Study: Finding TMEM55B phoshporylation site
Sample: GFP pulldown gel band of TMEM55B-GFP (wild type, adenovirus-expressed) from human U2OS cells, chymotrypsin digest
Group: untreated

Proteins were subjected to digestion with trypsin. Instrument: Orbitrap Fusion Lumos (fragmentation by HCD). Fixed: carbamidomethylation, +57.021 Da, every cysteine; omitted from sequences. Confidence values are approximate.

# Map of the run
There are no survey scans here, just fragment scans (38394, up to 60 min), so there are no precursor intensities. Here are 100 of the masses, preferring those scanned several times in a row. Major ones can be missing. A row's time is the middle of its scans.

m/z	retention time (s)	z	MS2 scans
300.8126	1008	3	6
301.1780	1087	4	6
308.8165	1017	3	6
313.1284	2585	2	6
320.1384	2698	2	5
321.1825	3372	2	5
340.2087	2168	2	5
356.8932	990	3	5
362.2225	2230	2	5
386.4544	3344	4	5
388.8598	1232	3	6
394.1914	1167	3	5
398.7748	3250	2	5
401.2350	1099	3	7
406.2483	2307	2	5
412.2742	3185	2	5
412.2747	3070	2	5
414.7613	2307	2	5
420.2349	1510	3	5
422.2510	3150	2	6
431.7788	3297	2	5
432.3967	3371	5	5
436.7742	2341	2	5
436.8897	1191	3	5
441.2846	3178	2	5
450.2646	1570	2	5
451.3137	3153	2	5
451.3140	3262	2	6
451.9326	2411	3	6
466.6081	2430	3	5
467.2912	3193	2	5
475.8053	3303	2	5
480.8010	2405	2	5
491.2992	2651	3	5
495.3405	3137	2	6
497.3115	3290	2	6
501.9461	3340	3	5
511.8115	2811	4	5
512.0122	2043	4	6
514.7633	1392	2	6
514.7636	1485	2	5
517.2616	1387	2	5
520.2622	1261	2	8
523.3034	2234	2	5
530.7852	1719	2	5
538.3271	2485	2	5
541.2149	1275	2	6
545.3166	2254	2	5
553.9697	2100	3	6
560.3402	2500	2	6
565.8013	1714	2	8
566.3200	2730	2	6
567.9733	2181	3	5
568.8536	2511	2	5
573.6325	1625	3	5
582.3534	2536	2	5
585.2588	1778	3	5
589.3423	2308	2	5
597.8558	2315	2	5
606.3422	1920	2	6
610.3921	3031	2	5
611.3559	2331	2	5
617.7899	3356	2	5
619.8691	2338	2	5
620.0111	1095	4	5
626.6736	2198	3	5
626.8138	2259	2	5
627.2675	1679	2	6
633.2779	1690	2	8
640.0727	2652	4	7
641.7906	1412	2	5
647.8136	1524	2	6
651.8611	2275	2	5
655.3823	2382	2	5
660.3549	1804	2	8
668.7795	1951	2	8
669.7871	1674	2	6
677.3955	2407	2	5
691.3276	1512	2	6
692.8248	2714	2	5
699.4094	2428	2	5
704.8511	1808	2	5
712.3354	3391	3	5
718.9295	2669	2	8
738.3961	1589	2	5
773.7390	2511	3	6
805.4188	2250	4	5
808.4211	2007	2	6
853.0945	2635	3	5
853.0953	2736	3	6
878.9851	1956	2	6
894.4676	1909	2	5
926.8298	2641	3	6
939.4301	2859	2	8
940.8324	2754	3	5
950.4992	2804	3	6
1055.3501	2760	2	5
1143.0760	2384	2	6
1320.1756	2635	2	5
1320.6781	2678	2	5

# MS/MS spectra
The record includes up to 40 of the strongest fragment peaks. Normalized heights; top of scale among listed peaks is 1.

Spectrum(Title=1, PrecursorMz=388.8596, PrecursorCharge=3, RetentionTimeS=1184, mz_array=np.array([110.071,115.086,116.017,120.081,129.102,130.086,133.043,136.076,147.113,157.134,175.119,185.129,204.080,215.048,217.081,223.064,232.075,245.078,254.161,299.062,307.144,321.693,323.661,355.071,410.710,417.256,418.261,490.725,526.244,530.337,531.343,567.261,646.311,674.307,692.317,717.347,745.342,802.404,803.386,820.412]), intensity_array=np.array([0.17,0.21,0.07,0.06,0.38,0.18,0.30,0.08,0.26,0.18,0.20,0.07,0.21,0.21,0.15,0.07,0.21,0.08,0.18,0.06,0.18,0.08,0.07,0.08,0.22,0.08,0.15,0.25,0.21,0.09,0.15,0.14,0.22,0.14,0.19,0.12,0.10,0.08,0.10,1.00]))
Peak labels: y1-H2O at 129.10, y1-NH3 at 130.09, imm C(cam) at 133.04, imm Y at 136.08, y1 at 147.11, a2 at 157.13, b2 at 185.13, internal AC-CO at 204.08, internal AC at 232.08, internal PR at 254.16, y2 at 307.14, y6(2+) at 410.71, y7(2+) at 490.73, y8(2+) at 526.24, y4 at 567.26, internal PRPYC at 674.31, y6-NH3 at 803.39, y6 at 820.41
Leading candidate: IACPRPYCK
Confidence: confident, 99%

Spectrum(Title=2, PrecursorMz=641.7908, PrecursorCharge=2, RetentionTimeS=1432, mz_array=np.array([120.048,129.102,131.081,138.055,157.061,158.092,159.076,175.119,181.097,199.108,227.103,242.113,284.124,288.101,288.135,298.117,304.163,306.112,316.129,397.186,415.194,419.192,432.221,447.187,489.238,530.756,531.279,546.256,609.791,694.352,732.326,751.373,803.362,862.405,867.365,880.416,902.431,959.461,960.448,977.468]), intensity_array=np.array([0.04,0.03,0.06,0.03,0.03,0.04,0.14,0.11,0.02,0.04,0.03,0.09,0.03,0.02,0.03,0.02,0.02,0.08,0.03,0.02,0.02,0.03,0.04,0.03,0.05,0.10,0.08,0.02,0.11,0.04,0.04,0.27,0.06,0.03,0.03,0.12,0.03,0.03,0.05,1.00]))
Peak labels: a2 at 131.08, y1-NH3 at 158.09, b2 at 159.08, y1 at 175.12, internal PE-CO at 199.11, internal PE at 227.10, b3-CH4SO at 242.11, internal PEG at 284.12, b3-H2O at 288.10, y2 at 304.16, b3 at 306.11, y3-NH3 at 415.19, y3 at 432.22, internal PEGY at 447.19, y8(2+) at 489.24, internal PEGYV at 546.26, parent-CH4SO(2+) at 609.79, y5 at 694.35, y6 at 751.37, y7-H2O at 862.41, y7 at 880.42, y8-H2O at 959.46, y8-NH3 at 960.45, y8 at 977.47
Leading candidate: SAM[Oxidation]PEGYVQER
Confidence: confident, 99%

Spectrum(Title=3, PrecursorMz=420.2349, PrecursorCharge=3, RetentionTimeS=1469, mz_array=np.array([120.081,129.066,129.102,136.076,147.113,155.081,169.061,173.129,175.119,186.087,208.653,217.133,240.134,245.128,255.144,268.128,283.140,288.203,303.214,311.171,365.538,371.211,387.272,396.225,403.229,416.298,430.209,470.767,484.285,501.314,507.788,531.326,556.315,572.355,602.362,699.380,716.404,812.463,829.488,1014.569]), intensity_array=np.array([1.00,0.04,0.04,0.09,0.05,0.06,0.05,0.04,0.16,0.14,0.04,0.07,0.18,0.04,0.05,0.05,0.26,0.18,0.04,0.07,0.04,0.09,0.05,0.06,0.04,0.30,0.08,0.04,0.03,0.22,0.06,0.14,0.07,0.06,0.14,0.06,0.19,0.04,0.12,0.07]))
Peak labels: imm F at 120.08, y1-H2O at 129.10, y1 at 147.11, internal PG at 155.08, internal GQ at 186.09, y3(2+) at 208.65, a2 at 217.13, b2 at 245.13, internal PGQ at 283.14, y2 at 303.21, y10(3+) at 371.21, internal PGQL at 396.23, y3 at 416.30, b4 at 430.21, y8-NH3(2+) at 470.77, y9(2+) at 507.79, y4 at 531.33, y10(2+) at 556.32, y5 at 602.36, y6-NH3 at 699.38, y6 at 716.40, y7-NH3 at 812.46, y7 at 829.49, y9 at 1014.57
Leading candidate: FPGQLNADLRK
Confidence: confident, 99%

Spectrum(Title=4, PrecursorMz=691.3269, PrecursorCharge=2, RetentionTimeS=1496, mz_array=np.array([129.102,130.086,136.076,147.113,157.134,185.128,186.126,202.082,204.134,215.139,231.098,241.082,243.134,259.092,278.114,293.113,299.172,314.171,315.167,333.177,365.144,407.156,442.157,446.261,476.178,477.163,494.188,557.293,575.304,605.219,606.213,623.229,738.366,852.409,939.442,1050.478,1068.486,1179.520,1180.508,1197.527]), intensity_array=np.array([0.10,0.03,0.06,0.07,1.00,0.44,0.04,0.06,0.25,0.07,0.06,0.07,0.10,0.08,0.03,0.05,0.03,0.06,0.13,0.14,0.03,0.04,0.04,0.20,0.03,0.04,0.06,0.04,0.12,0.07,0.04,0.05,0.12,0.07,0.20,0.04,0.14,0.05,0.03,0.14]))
Peak labels: y1-H2O at 129.10, y1-NH3 at 130.09, imm Y at 136.08, y1 at 147.11, a2 at 157.13, b2 at 185.13, y2-H2O at 186.13, internal SN at 202.08, y2 at 204.13, internal LE-CO at 215.14, internal EE-CO at 231.10, internal EE-H2O at 241.08, internal LE at 243.13, internal EE at 259.09, internal NY at 278.11, internal YE at 293.11, b3 at 314.17, y3-H2O at 315.17, y3 at 333.18, internal SNY at 365.14, internal NYE at 407.16, y4 at 446.26, internal ESNY at 494.19, y5-H2O at 557.29, y5 at 575.30, y6 at 738.37, y7 at 852.41, y8 at 939.44, y9-H2O at 1050.48, y9 at 1068.49, y10-H2O at 1179.52, y10-NH3 at 1180.51, y10 at 1197.53
Leading candidate: ALEESNYELEGK
Confidence: confident, 99%

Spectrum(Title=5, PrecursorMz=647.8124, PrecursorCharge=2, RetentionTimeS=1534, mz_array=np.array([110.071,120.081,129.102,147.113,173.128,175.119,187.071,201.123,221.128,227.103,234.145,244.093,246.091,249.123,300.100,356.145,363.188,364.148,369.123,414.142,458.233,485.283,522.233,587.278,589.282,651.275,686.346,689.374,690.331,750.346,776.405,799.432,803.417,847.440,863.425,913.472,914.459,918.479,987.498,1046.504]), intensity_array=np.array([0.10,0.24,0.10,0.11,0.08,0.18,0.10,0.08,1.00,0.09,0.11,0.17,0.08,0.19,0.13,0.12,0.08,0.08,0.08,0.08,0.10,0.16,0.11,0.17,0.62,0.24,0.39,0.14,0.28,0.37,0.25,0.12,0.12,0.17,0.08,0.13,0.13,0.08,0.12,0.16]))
Peak labels: imm F at 120.08, y1-H2O at 129.10, y1 at 147.11, a2 at 221.13, internal PE at 227.10, y2 at 234.15, internal DQ at 244.09, b2 at 249.12, internal PEE at 356.15, y3 at 363.19, b3 at 364.15, b5-H2O at 587.28, y5 at 589.28, y6 at 690.33, y7 at 803.42, y9 at 1046.50
Leading candidate: TFDQLTPEESK
Confidence: confident, 99%

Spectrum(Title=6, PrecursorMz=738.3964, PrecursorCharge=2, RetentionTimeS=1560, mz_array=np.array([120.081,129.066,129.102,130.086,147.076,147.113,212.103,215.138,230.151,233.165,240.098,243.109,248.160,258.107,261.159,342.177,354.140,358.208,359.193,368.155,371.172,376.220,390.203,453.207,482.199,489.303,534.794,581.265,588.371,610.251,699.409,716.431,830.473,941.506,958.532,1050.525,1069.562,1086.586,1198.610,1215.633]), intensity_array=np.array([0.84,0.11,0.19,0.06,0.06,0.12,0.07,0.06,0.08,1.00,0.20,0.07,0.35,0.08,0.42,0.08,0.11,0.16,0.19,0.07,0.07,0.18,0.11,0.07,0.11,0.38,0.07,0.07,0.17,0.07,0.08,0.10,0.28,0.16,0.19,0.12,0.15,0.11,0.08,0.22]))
Peak labels: imm F at 120.08, y1-H2O at 129.10, y1-NH3 at 130.09, y1 at 147.11, y2-H2O at 230.15, a2 at 233.17, internal EQ-H2O at 240.10, internal QN at 243.11, y2 at 248.16, internal EQ at 258.11, b2 at 261.16, internal NQV at 342.18, y3-H2O at 358.21, y3-NH3 at 359.19, y3 at 376.22, b3 at 390.20, y4 at 489.30, y9-H2O(2+) at 534.79, y5 at 588.37, y6-NH3 at 699.41, y6 at 716.43, y7 at 830.47, y8-NH3 at 941.51, y8 at 958.53, y9-NH3 at 1069.56, y9 at 1086.59, y10-NH3 at 1198.61, y10 at 1215.63
Leading candidate: FLEQQNQVLQTK
Confidence: confident, 99%

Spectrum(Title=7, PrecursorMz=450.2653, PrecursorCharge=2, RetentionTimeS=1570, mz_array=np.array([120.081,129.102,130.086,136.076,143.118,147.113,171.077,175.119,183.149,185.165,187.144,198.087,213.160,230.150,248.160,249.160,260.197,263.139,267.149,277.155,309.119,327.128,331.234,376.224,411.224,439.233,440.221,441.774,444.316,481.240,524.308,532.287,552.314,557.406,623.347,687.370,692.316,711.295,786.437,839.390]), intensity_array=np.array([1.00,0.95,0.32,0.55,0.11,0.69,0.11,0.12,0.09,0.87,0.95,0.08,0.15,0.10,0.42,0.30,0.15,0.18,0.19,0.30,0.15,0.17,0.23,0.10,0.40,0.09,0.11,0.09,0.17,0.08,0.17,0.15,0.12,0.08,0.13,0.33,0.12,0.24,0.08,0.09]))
Peak labels: y1-H2O at 129.10, y1-NH3 at 130.09, imm Y at 136.08, y1 at 147.11, a2 at 185.17, b2 at 213.16, y2-H2O at 230.15, y2 at 248.16, b3 at 376.22, y3 at 411.22, internal YLY at 440.22, y4 at 524.31, y5 at 687.37, y6 at 786.44
Leading candidate: IVYLYTK
Confidence: confident, 99%

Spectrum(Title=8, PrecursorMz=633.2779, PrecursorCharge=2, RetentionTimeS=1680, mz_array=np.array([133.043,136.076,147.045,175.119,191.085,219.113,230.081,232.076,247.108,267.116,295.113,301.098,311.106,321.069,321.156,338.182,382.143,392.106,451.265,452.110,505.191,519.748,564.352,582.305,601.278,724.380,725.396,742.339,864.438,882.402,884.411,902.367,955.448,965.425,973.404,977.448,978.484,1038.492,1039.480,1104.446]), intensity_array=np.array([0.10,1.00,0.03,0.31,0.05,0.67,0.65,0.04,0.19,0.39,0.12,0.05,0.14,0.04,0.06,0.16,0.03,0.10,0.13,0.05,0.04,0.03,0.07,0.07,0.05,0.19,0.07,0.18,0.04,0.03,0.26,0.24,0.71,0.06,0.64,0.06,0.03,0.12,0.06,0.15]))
Peak labels: imm C(cam) at 133.04, imm Y at 136.08, y1 at 175.12, internal AC at 232.08, b2-CH4SO at 247.11, b2 at 311.11, internal CC at 321.07, y2-NH3 at 321.16, y2 at 338.18, b3 at 382.14, internal ACC at 392.11, y3 at 451.27, internal ACCL at 505.19, y4 at 564.35, parent-CH4SO(2+) at 601.28, y5 at 724.38, y6 at 884.41, y7 at 955.45, y8-CH4SO at 1038.49
Leading candidate: YM[Oxidation]ACCLLYR
Confidence: confident, 99%

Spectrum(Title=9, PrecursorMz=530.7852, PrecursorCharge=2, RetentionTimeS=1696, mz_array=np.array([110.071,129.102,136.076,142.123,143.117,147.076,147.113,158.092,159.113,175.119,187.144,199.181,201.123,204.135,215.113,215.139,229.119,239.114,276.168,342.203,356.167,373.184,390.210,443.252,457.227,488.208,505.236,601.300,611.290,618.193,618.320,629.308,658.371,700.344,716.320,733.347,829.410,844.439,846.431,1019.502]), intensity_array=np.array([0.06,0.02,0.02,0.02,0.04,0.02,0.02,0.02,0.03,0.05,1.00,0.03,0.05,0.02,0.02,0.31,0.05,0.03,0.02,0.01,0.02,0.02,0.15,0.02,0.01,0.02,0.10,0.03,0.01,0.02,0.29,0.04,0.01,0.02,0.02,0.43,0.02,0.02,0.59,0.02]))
Peak labels: y1-NH3 at 158.09, y1 at 175.12, a2 at 187.14, internal LD-CO at 201.12, b2 at 215.14, internal LD at 229.12, y2 at 276.17, internal LLD at 342.20, y3-NH3 at 373.18, y3 at 390.21, b4 at 443.25, internal LDID at 457.23, y4-NH3 at 488.21, y4 at 505.24, y5 at 618.32, y6-NH3 at 716.32, y6 at 733.35, y7-NH3 at 829.41, y7 at 846.43
Leading candidate: TLLDIDNTR
Confidence: confident, 99%

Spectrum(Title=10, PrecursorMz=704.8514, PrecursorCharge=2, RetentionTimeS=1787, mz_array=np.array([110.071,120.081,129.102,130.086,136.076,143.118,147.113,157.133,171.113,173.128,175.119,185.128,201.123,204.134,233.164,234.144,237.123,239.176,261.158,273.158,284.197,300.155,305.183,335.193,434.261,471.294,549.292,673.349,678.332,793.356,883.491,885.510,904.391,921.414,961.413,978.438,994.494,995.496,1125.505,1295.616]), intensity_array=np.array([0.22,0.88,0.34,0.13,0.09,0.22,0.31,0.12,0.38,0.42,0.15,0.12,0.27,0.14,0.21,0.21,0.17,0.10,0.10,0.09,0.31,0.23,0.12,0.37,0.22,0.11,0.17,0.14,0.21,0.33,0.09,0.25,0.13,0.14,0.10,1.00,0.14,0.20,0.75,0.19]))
Peak labels: imm F at 120.08, y1-H2O at 129.10, y1-NH3 at 130.09, a2 at 143.12, y1 at 147.11, b2 at 171.11, internal VT-CO at 173.13, internal VT at 201.12, internal IF-CO at 233.16, y2 at 234.14, internal IF at 261.16, b3 at 284.20, y3 at 335.19, y4 at 434.26, y5 at 549.29, y6 at 678.33, y7 at 793.36, y8-NH3 at 904.39, y8 at 921.41, y9-NH3 at 961.41, y9 at 978.44, y10 at 1125.51, y12 at 1295.62
Leading candidate: IGIFGQDEDVTSK
Confidence: confident, 99%

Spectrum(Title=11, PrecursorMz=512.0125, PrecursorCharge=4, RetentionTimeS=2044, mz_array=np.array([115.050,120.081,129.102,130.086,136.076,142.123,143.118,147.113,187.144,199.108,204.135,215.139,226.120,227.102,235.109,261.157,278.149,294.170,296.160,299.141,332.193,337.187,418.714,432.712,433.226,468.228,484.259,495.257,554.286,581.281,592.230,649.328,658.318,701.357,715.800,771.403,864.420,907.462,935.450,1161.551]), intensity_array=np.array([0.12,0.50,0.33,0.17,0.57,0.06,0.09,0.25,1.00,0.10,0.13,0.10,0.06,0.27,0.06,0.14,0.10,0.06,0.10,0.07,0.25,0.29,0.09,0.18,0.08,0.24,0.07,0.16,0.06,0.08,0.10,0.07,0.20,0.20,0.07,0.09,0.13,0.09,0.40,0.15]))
Peak labels: imm F at 120.08, y1-H2O at 129.10, y1-NH3 at 130.09, imm Y at 136.08, y1 at 147.11, internal PE-CO at 199.11, internal PE at 227.10, internal YA at 235.11, y2 at 261.16, b2 at 294.17, y3 at 332.19, b6(2+) at 432.71, b7(2+) at 468.23, y4 at 495.26, b4 at 554.29, b9(2+) at 581.28, y5 at 658.32, b5 at 701.36, y6 at 771.40, b6 at 864.42, a7 at 907.46, b7 at 935.45, b9 at 1161.55
Leading candidate: RHPYFYAPELLYYANK
Confidence: confident, 99%

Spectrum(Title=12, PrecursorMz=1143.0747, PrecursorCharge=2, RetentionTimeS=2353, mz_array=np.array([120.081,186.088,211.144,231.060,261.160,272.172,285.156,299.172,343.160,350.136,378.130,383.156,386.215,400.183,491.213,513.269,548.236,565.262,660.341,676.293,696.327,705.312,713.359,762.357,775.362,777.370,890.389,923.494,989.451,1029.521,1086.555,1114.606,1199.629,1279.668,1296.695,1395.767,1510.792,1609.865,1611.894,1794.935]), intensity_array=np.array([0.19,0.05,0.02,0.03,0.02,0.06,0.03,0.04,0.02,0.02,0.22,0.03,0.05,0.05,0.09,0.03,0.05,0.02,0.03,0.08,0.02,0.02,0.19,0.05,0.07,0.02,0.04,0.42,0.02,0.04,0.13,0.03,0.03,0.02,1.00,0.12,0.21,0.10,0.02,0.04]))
Peak labels: imm F at 120.08, internal GQ at 186.09, internal PL at 211.14, b2 at 231.06, internal FL at 261.16, y2 at 272.17, internal GQV at 285.16, internal LGQ at 299.17, internal QVD at 343.16, a3 at 350.14, b3 at 378.13, y3 at 386.22, internal GQVD at 400.18, b4 at 491.21, b5 at 548.24, b6 at 676.29, y6-NH3 at 696.33, y6 at 713.36, b7 at 775.36, b8 at 890.39, y8 at 923.49, b9 at 989.45, y9 at 1086.56, y10 at 1199.63, y11-NH3 at 1279.67, y11 at 1296.70, y12 at 1395.77, y13 at 1510.79, y14 at 1609.87, y16 at 1794.94
Leading candidate: DDFLGQVDVPLYPLPTENPR
Confidence: confident, 99%

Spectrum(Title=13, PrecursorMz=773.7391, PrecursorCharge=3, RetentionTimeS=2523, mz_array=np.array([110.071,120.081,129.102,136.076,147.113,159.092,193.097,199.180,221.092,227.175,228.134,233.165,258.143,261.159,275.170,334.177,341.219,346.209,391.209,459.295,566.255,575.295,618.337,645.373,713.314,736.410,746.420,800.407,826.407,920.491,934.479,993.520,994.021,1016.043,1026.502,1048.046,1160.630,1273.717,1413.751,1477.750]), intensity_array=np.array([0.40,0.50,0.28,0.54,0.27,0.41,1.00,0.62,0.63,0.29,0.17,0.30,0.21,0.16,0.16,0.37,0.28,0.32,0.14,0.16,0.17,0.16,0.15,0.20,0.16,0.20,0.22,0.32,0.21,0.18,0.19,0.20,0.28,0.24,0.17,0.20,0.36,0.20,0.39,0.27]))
Peak labels: imm H at 110.07, imm F at 120.08, y1-H2O at 129.10, imm Y at 136.08, y1 at 147.11, imm W at 159.09, a2 at 193.10, b2 at 221.09, internal IF-CO at 233.17, y2-NH3 at 258.14, internal IF at 261.16, y2 at 275.17, b3 at 334.18, y3 at 346.21, y4 at 459.30, y5 at 645.37, y6 at 746.42, y17(2+) at 993.52, y17(2+) M+1 at 994.02, y10 at 1160.63, y11 at 1273.72
Leading candidate: GYIFIDEAHITEALTWLAQK
Confidence: confident, 99%

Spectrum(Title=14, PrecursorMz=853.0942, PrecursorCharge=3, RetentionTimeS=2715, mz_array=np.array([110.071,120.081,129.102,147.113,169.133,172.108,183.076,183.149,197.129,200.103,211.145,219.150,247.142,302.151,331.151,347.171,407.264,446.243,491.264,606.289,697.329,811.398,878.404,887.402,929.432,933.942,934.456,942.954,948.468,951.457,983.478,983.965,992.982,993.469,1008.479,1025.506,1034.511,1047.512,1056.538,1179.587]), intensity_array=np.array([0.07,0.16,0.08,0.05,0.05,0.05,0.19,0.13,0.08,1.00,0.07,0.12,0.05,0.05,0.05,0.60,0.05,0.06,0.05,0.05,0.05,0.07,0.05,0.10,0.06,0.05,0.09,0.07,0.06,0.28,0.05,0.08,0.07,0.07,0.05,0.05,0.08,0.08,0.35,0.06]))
Peak labels: imm F at 120.08, y1-H2O at 129.10, y1 at 147.11, internal VP-CO at 169.13, a2 at 172.11, b2-NH3 at 183.08, internal PL-CO at 183.15, internal VP at 197.13, b2 at 200.10, internal PL at 211.15, internal FV-CO at 219.15, internal FV at 247.14, b3 at 347.17, internal VPLP at 407.26, b4 at 446.24, y4 at 491.26, y5 at 606.29, y18-NH3(2+) at 942.95, y9 at 948.47, y18(2+) at 951.46, y20-H2O(2+) at 1047.51, y20(2+) at 1056.54, y22(2+) at 1179.59
Leading candidate: AQFVPLPVSVSVEFAVAATDCIAK with a calcium ion in place of two protons (+37.947 Da) (unlocalised)
Confidence: tentative, 40%
Other contenders: none of these [tentative, 60%]

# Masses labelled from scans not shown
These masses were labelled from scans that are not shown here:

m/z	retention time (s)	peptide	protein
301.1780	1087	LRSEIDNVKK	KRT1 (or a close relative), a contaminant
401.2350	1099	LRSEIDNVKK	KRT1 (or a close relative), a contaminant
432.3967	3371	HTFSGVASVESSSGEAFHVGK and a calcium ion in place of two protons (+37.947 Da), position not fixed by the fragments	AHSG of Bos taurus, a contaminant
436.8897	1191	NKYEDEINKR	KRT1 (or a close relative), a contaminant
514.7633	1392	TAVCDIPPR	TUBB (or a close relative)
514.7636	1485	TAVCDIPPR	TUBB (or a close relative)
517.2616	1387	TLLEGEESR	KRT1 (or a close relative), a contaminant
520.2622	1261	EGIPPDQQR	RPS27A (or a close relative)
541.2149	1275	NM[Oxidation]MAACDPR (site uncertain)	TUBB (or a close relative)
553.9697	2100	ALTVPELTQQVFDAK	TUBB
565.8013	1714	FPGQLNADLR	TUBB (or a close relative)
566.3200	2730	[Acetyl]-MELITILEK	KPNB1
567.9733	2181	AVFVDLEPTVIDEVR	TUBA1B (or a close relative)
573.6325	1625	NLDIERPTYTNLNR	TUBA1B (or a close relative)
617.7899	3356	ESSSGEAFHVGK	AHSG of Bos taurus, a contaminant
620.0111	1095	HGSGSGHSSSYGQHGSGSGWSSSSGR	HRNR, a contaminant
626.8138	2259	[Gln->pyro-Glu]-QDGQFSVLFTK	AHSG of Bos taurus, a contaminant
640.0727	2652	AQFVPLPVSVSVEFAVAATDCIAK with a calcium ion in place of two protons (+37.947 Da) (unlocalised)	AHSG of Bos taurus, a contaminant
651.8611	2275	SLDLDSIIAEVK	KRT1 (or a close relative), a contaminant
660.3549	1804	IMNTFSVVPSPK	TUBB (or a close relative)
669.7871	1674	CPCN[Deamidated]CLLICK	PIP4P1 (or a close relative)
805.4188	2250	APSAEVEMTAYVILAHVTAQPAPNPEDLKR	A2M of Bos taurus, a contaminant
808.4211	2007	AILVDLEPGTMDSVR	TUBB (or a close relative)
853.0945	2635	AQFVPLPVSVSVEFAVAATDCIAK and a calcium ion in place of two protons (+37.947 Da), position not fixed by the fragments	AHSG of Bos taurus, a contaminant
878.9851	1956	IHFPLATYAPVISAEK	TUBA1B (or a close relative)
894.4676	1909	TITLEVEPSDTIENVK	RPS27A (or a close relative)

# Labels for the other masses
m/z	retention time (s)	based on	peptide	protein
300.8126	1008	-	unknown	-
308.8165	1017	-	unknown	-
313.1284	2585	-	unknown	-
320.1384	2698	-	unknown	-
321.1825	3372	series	likely a PEG-type polymer or detergent, one of a series with steps of C2H4O	-
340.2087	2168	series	likely a PEG-type polymer or detergent, one of a series with steps of C2H4O	-
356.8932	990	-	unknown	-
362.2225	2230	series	likely a PEG-type polymer or detergent, one of a series with steps of C2H4O	-
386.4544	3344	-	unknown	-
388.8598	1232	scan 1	IACPRPYCK	PIP4P1
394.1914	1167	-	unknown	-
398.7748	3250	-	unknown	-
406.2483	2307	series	likely a PEG-type polymer or detergent, one of a series with steps of C2H4O	-
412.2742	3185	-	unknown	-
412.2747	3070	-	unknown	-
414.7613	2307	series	likely a PEG-type polymer or detergent, one of a series with steps of C2H4O	-
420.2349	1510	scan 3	FPGQLNADLRK	TUBB (or a close relative)
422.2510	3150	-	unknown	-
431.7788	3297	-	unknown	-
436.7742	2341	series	likely a PEG-type polymer or detergent, one of a series with steps of C2H4O	-
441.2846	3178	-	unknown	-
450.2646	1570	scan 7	IVYLYTK	RPL34
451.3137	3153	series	likely a PEG-type polymer or detergent, one of a series with steps of C2H4O	-
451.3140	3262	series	likely a PEG-type polymer or detergent, one of a series with steps of C2H4O	-
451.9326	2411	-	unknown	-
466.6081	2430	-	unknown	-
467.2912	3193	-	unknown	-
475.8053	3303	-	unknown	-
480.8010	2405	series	likely a PEG-type polymer or detergent, one of a series with steps of C2H4O	-
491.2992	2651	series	likely a PEG-type polymer or detergent, one of a series with steps of C2H4O	-
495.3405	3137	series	likely a PEG-type polymer or detergent, one of a series with steps of C2H4O	-
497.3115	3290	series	likely a PEG-type polymer or detergent, one of a series with steps of C2H4O	-
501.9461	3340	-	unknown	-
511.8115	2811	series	likely a PEG-type polymer or detergent, one of a series with steps of C2H4O	-
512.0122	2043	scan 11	RHPYFYAPELLYYANK	ALB of Bos taurus, a contaminant
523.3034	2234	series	likely a PEG-type polymer or detergent, one of a series with steps of C2H4O	-
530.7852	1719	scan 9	TLLDIDNTR	KRT9 (or a close relative), a contaminant
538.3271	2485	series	likely a PEG-type polymer or detergent, one of a series with steps of C2H4O	-
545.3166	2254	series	likely a PEG-type polymer or detergent, one of a series with steps of C2H4O	-
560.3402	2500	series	likely a PEG-type polymer or detergent, one of a series with steps of C2H4O	-
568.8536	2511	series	likely a PEG-type polymer or detergent, one of a series with steps of C2H4O	-
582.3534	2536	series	likely a PEG-type polymer or detergent, one of a series with steps of C2H4O	-
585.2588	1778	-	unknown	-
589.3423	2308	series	likely a PEG-type polymer or detergent, one of a series with steps of C2H4O	-
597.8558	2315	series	likely a PEG-type polymer or detergent, one of a series with steps of C2H4O	-
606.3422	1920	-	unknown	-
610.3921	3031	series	likely a PEG-type polymer or detergent, one of a series with steps of C2H4O	-
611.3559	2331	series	likely a PEG-type polymer or detergent, one of a series with steps of C2H4O	-
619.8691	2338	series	likely a PEG-type polymer or detergent, one of a series with steps of C2H4O	-
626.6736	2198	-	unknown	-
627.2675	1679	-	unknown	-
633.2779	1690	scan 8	YM[Oxidation]ACCLLYR	TUBA1B (or a close relative)
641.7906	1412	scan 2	SAM[Oxidation]PEGYVQER	GFP
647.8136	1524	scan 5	TFDQLTPEESK	CALU
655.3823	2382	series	likely a PEG-type polymer or detergent, one of a series with steps of C2H4O	-
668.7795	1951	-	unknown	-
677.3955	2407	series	likely a PEG-type polymer or detergent, one of a series with steps of C2H4O	-
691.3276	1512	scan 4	ALEESNYELEGK	KRT10 (or a close relative), a contaminant
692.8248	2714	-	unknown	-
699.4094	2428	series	likely a PEG-type polymer or detergent, one of a series with steps of C2H4O	-
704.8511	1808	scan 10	IGIFGQDEDVTSK	ATP2A2
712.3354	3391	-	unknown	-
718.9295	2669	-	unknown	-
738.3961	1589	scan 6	FLEQQNQVLQTK	KRT1 (or a close relative), a contaminant
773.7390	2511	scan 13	GYIFIDEAHITEALTWLAQK	A2M of Bos taurus, a contaminant
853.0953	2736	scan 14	AQFVPLPVSVSVEFAVAATDCIAK with a calcium ion in place of two protons (+37.947 Da) (unlocalised) (only a guess)	AHSG of Bos taurus, a contaminant, if the peptide is right
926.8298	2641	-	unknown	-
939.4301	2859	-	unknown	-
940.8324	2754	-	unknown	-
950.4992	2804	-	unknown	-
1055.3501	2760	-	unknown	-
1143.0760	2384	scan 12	DDFLGQVDVPLYPLPTENPR	NEDD4
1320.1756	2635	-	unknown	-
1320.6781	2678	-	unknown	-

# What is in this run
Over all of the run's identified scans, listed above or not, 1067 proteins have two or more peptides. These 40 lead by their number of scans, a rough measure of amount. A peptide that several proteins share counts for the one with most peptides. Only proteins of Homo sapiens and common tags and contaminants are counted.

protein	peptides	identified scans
Tubulin alpha-1B chain (TUBA1B, P68363) (or a close relative)	54	486
Type 1 phosphatidylinositol 4,5-bisphosphate 4-phosphatase (PIP4P1, Q86T03)	29	386
Alpha-2-HS-glycoprotein (AHSG, P12763, Bos taurus), a common contaminant	23	372
Green fluorescent protein (GFP, P42212, Aequorea victoria)	25	361
Tubulin beta chain (TUBB, P07437)	37	280
Albumin (ALB, P02769, Bos taurus), a common contaminant	42	277
Dual E2 ubiquitin-conjugating enzyme/E3 ubiquitin-protein ligase BIRC6 (BIRC6, Q9NR09)	109	257
E3 ubiquitin-protein ligase RNF213 (RNF213, Q63HN8)	146	213
DNA-dependent protein kinase catalytic subunit (PRKDC, P78527)	133	209
Alpha-1-antiproteinase (SERPINA1, P34955, Bos taurus), a common contaminant	21	176
C-Jun-amino-terminal kinase-interacting protein 4 (SPAG9, O60271)	56	153
Keratin, type II cytoskeletal 1 (KRT1, P04264), a common contaminant	45	135
Neuroblast differentiation-associated protein AHNAK (AHNAK, Q09666)	118	134
Alpha-2-macroglobulin (A2M, Q7SIH1, Bos taurus), a common contaminant	26	133
Plectin (PLEC, Q15149)	114	130
E3 ubiquitin-protein ligase NEDD4 (NEDD4, P46934)	47	112
Myosin-9 (MYH9, P35579)	70	111
Sodium/potassium-transporting ATPase subunit alpha-1 (ATP1A1, P05023)	44	105
Sarcoplasmic/endoplasmic reticulum calcium ATPase 2 (ATP2A2, P16615)	35	103
Keratin, type I cytoskeletal 9 (KRT9, P35527), a common contaminant	35	99
Heat shock cognate 71 kDa protein (HSPA8, P11142)	28	96
Protein deacetylase HDAC6 (HDAC6, Q9UBN7)	28	85
Keratin, type I cytoskeletal 10 (KRT10, P13645), a common contaminant	29	84
TBC1 domain family member 9B (TBC1D9B, Q66K14)	42	81
ADP/ATP translocase 2 (SLC25A5, P05141)	16	79
Keratin, type II cytoskeletal 2 epidermal (KRT2, P35908), a common contaminant	32	73
Actin, cytoplasmic 1 (ACTB, P60709)	21	73
Filamin-A (FLNA, P21333)	60	69
Annexin A2 (ANXA2, P07355)	25	63
Probable helicase senataxin (SETX, Q7Z333)	57	62
Importin subunit beta-1 (KPNB1, Q14974)	24	57
Peroxiredoxin-1 (PRDX1, Q06830)	14	51
Exportin-2 (CSE1L, P55060)	27	46
Tubulin beta-6 chain (TUBB6, Q9BUF5)	11	46
E3 ubiquitin-protein ligase listerin (LTN1, O94822)	34	45
NADH-ubiquinone oxidoreductase 75 kDa subunit, mitochondrial (NDUFS1, P28331)	28	45
Dipeptidyl peptidase 9 (DPP9, Q86TI2)	24	42
Endoplasmic reticulum chaperone BiP (HSPA5, P11021)	24	42
Small subunit processome component 20 homolog (UTP20, O75691)	39	41
Fatty acid synthase (FASN, P49327)	37	41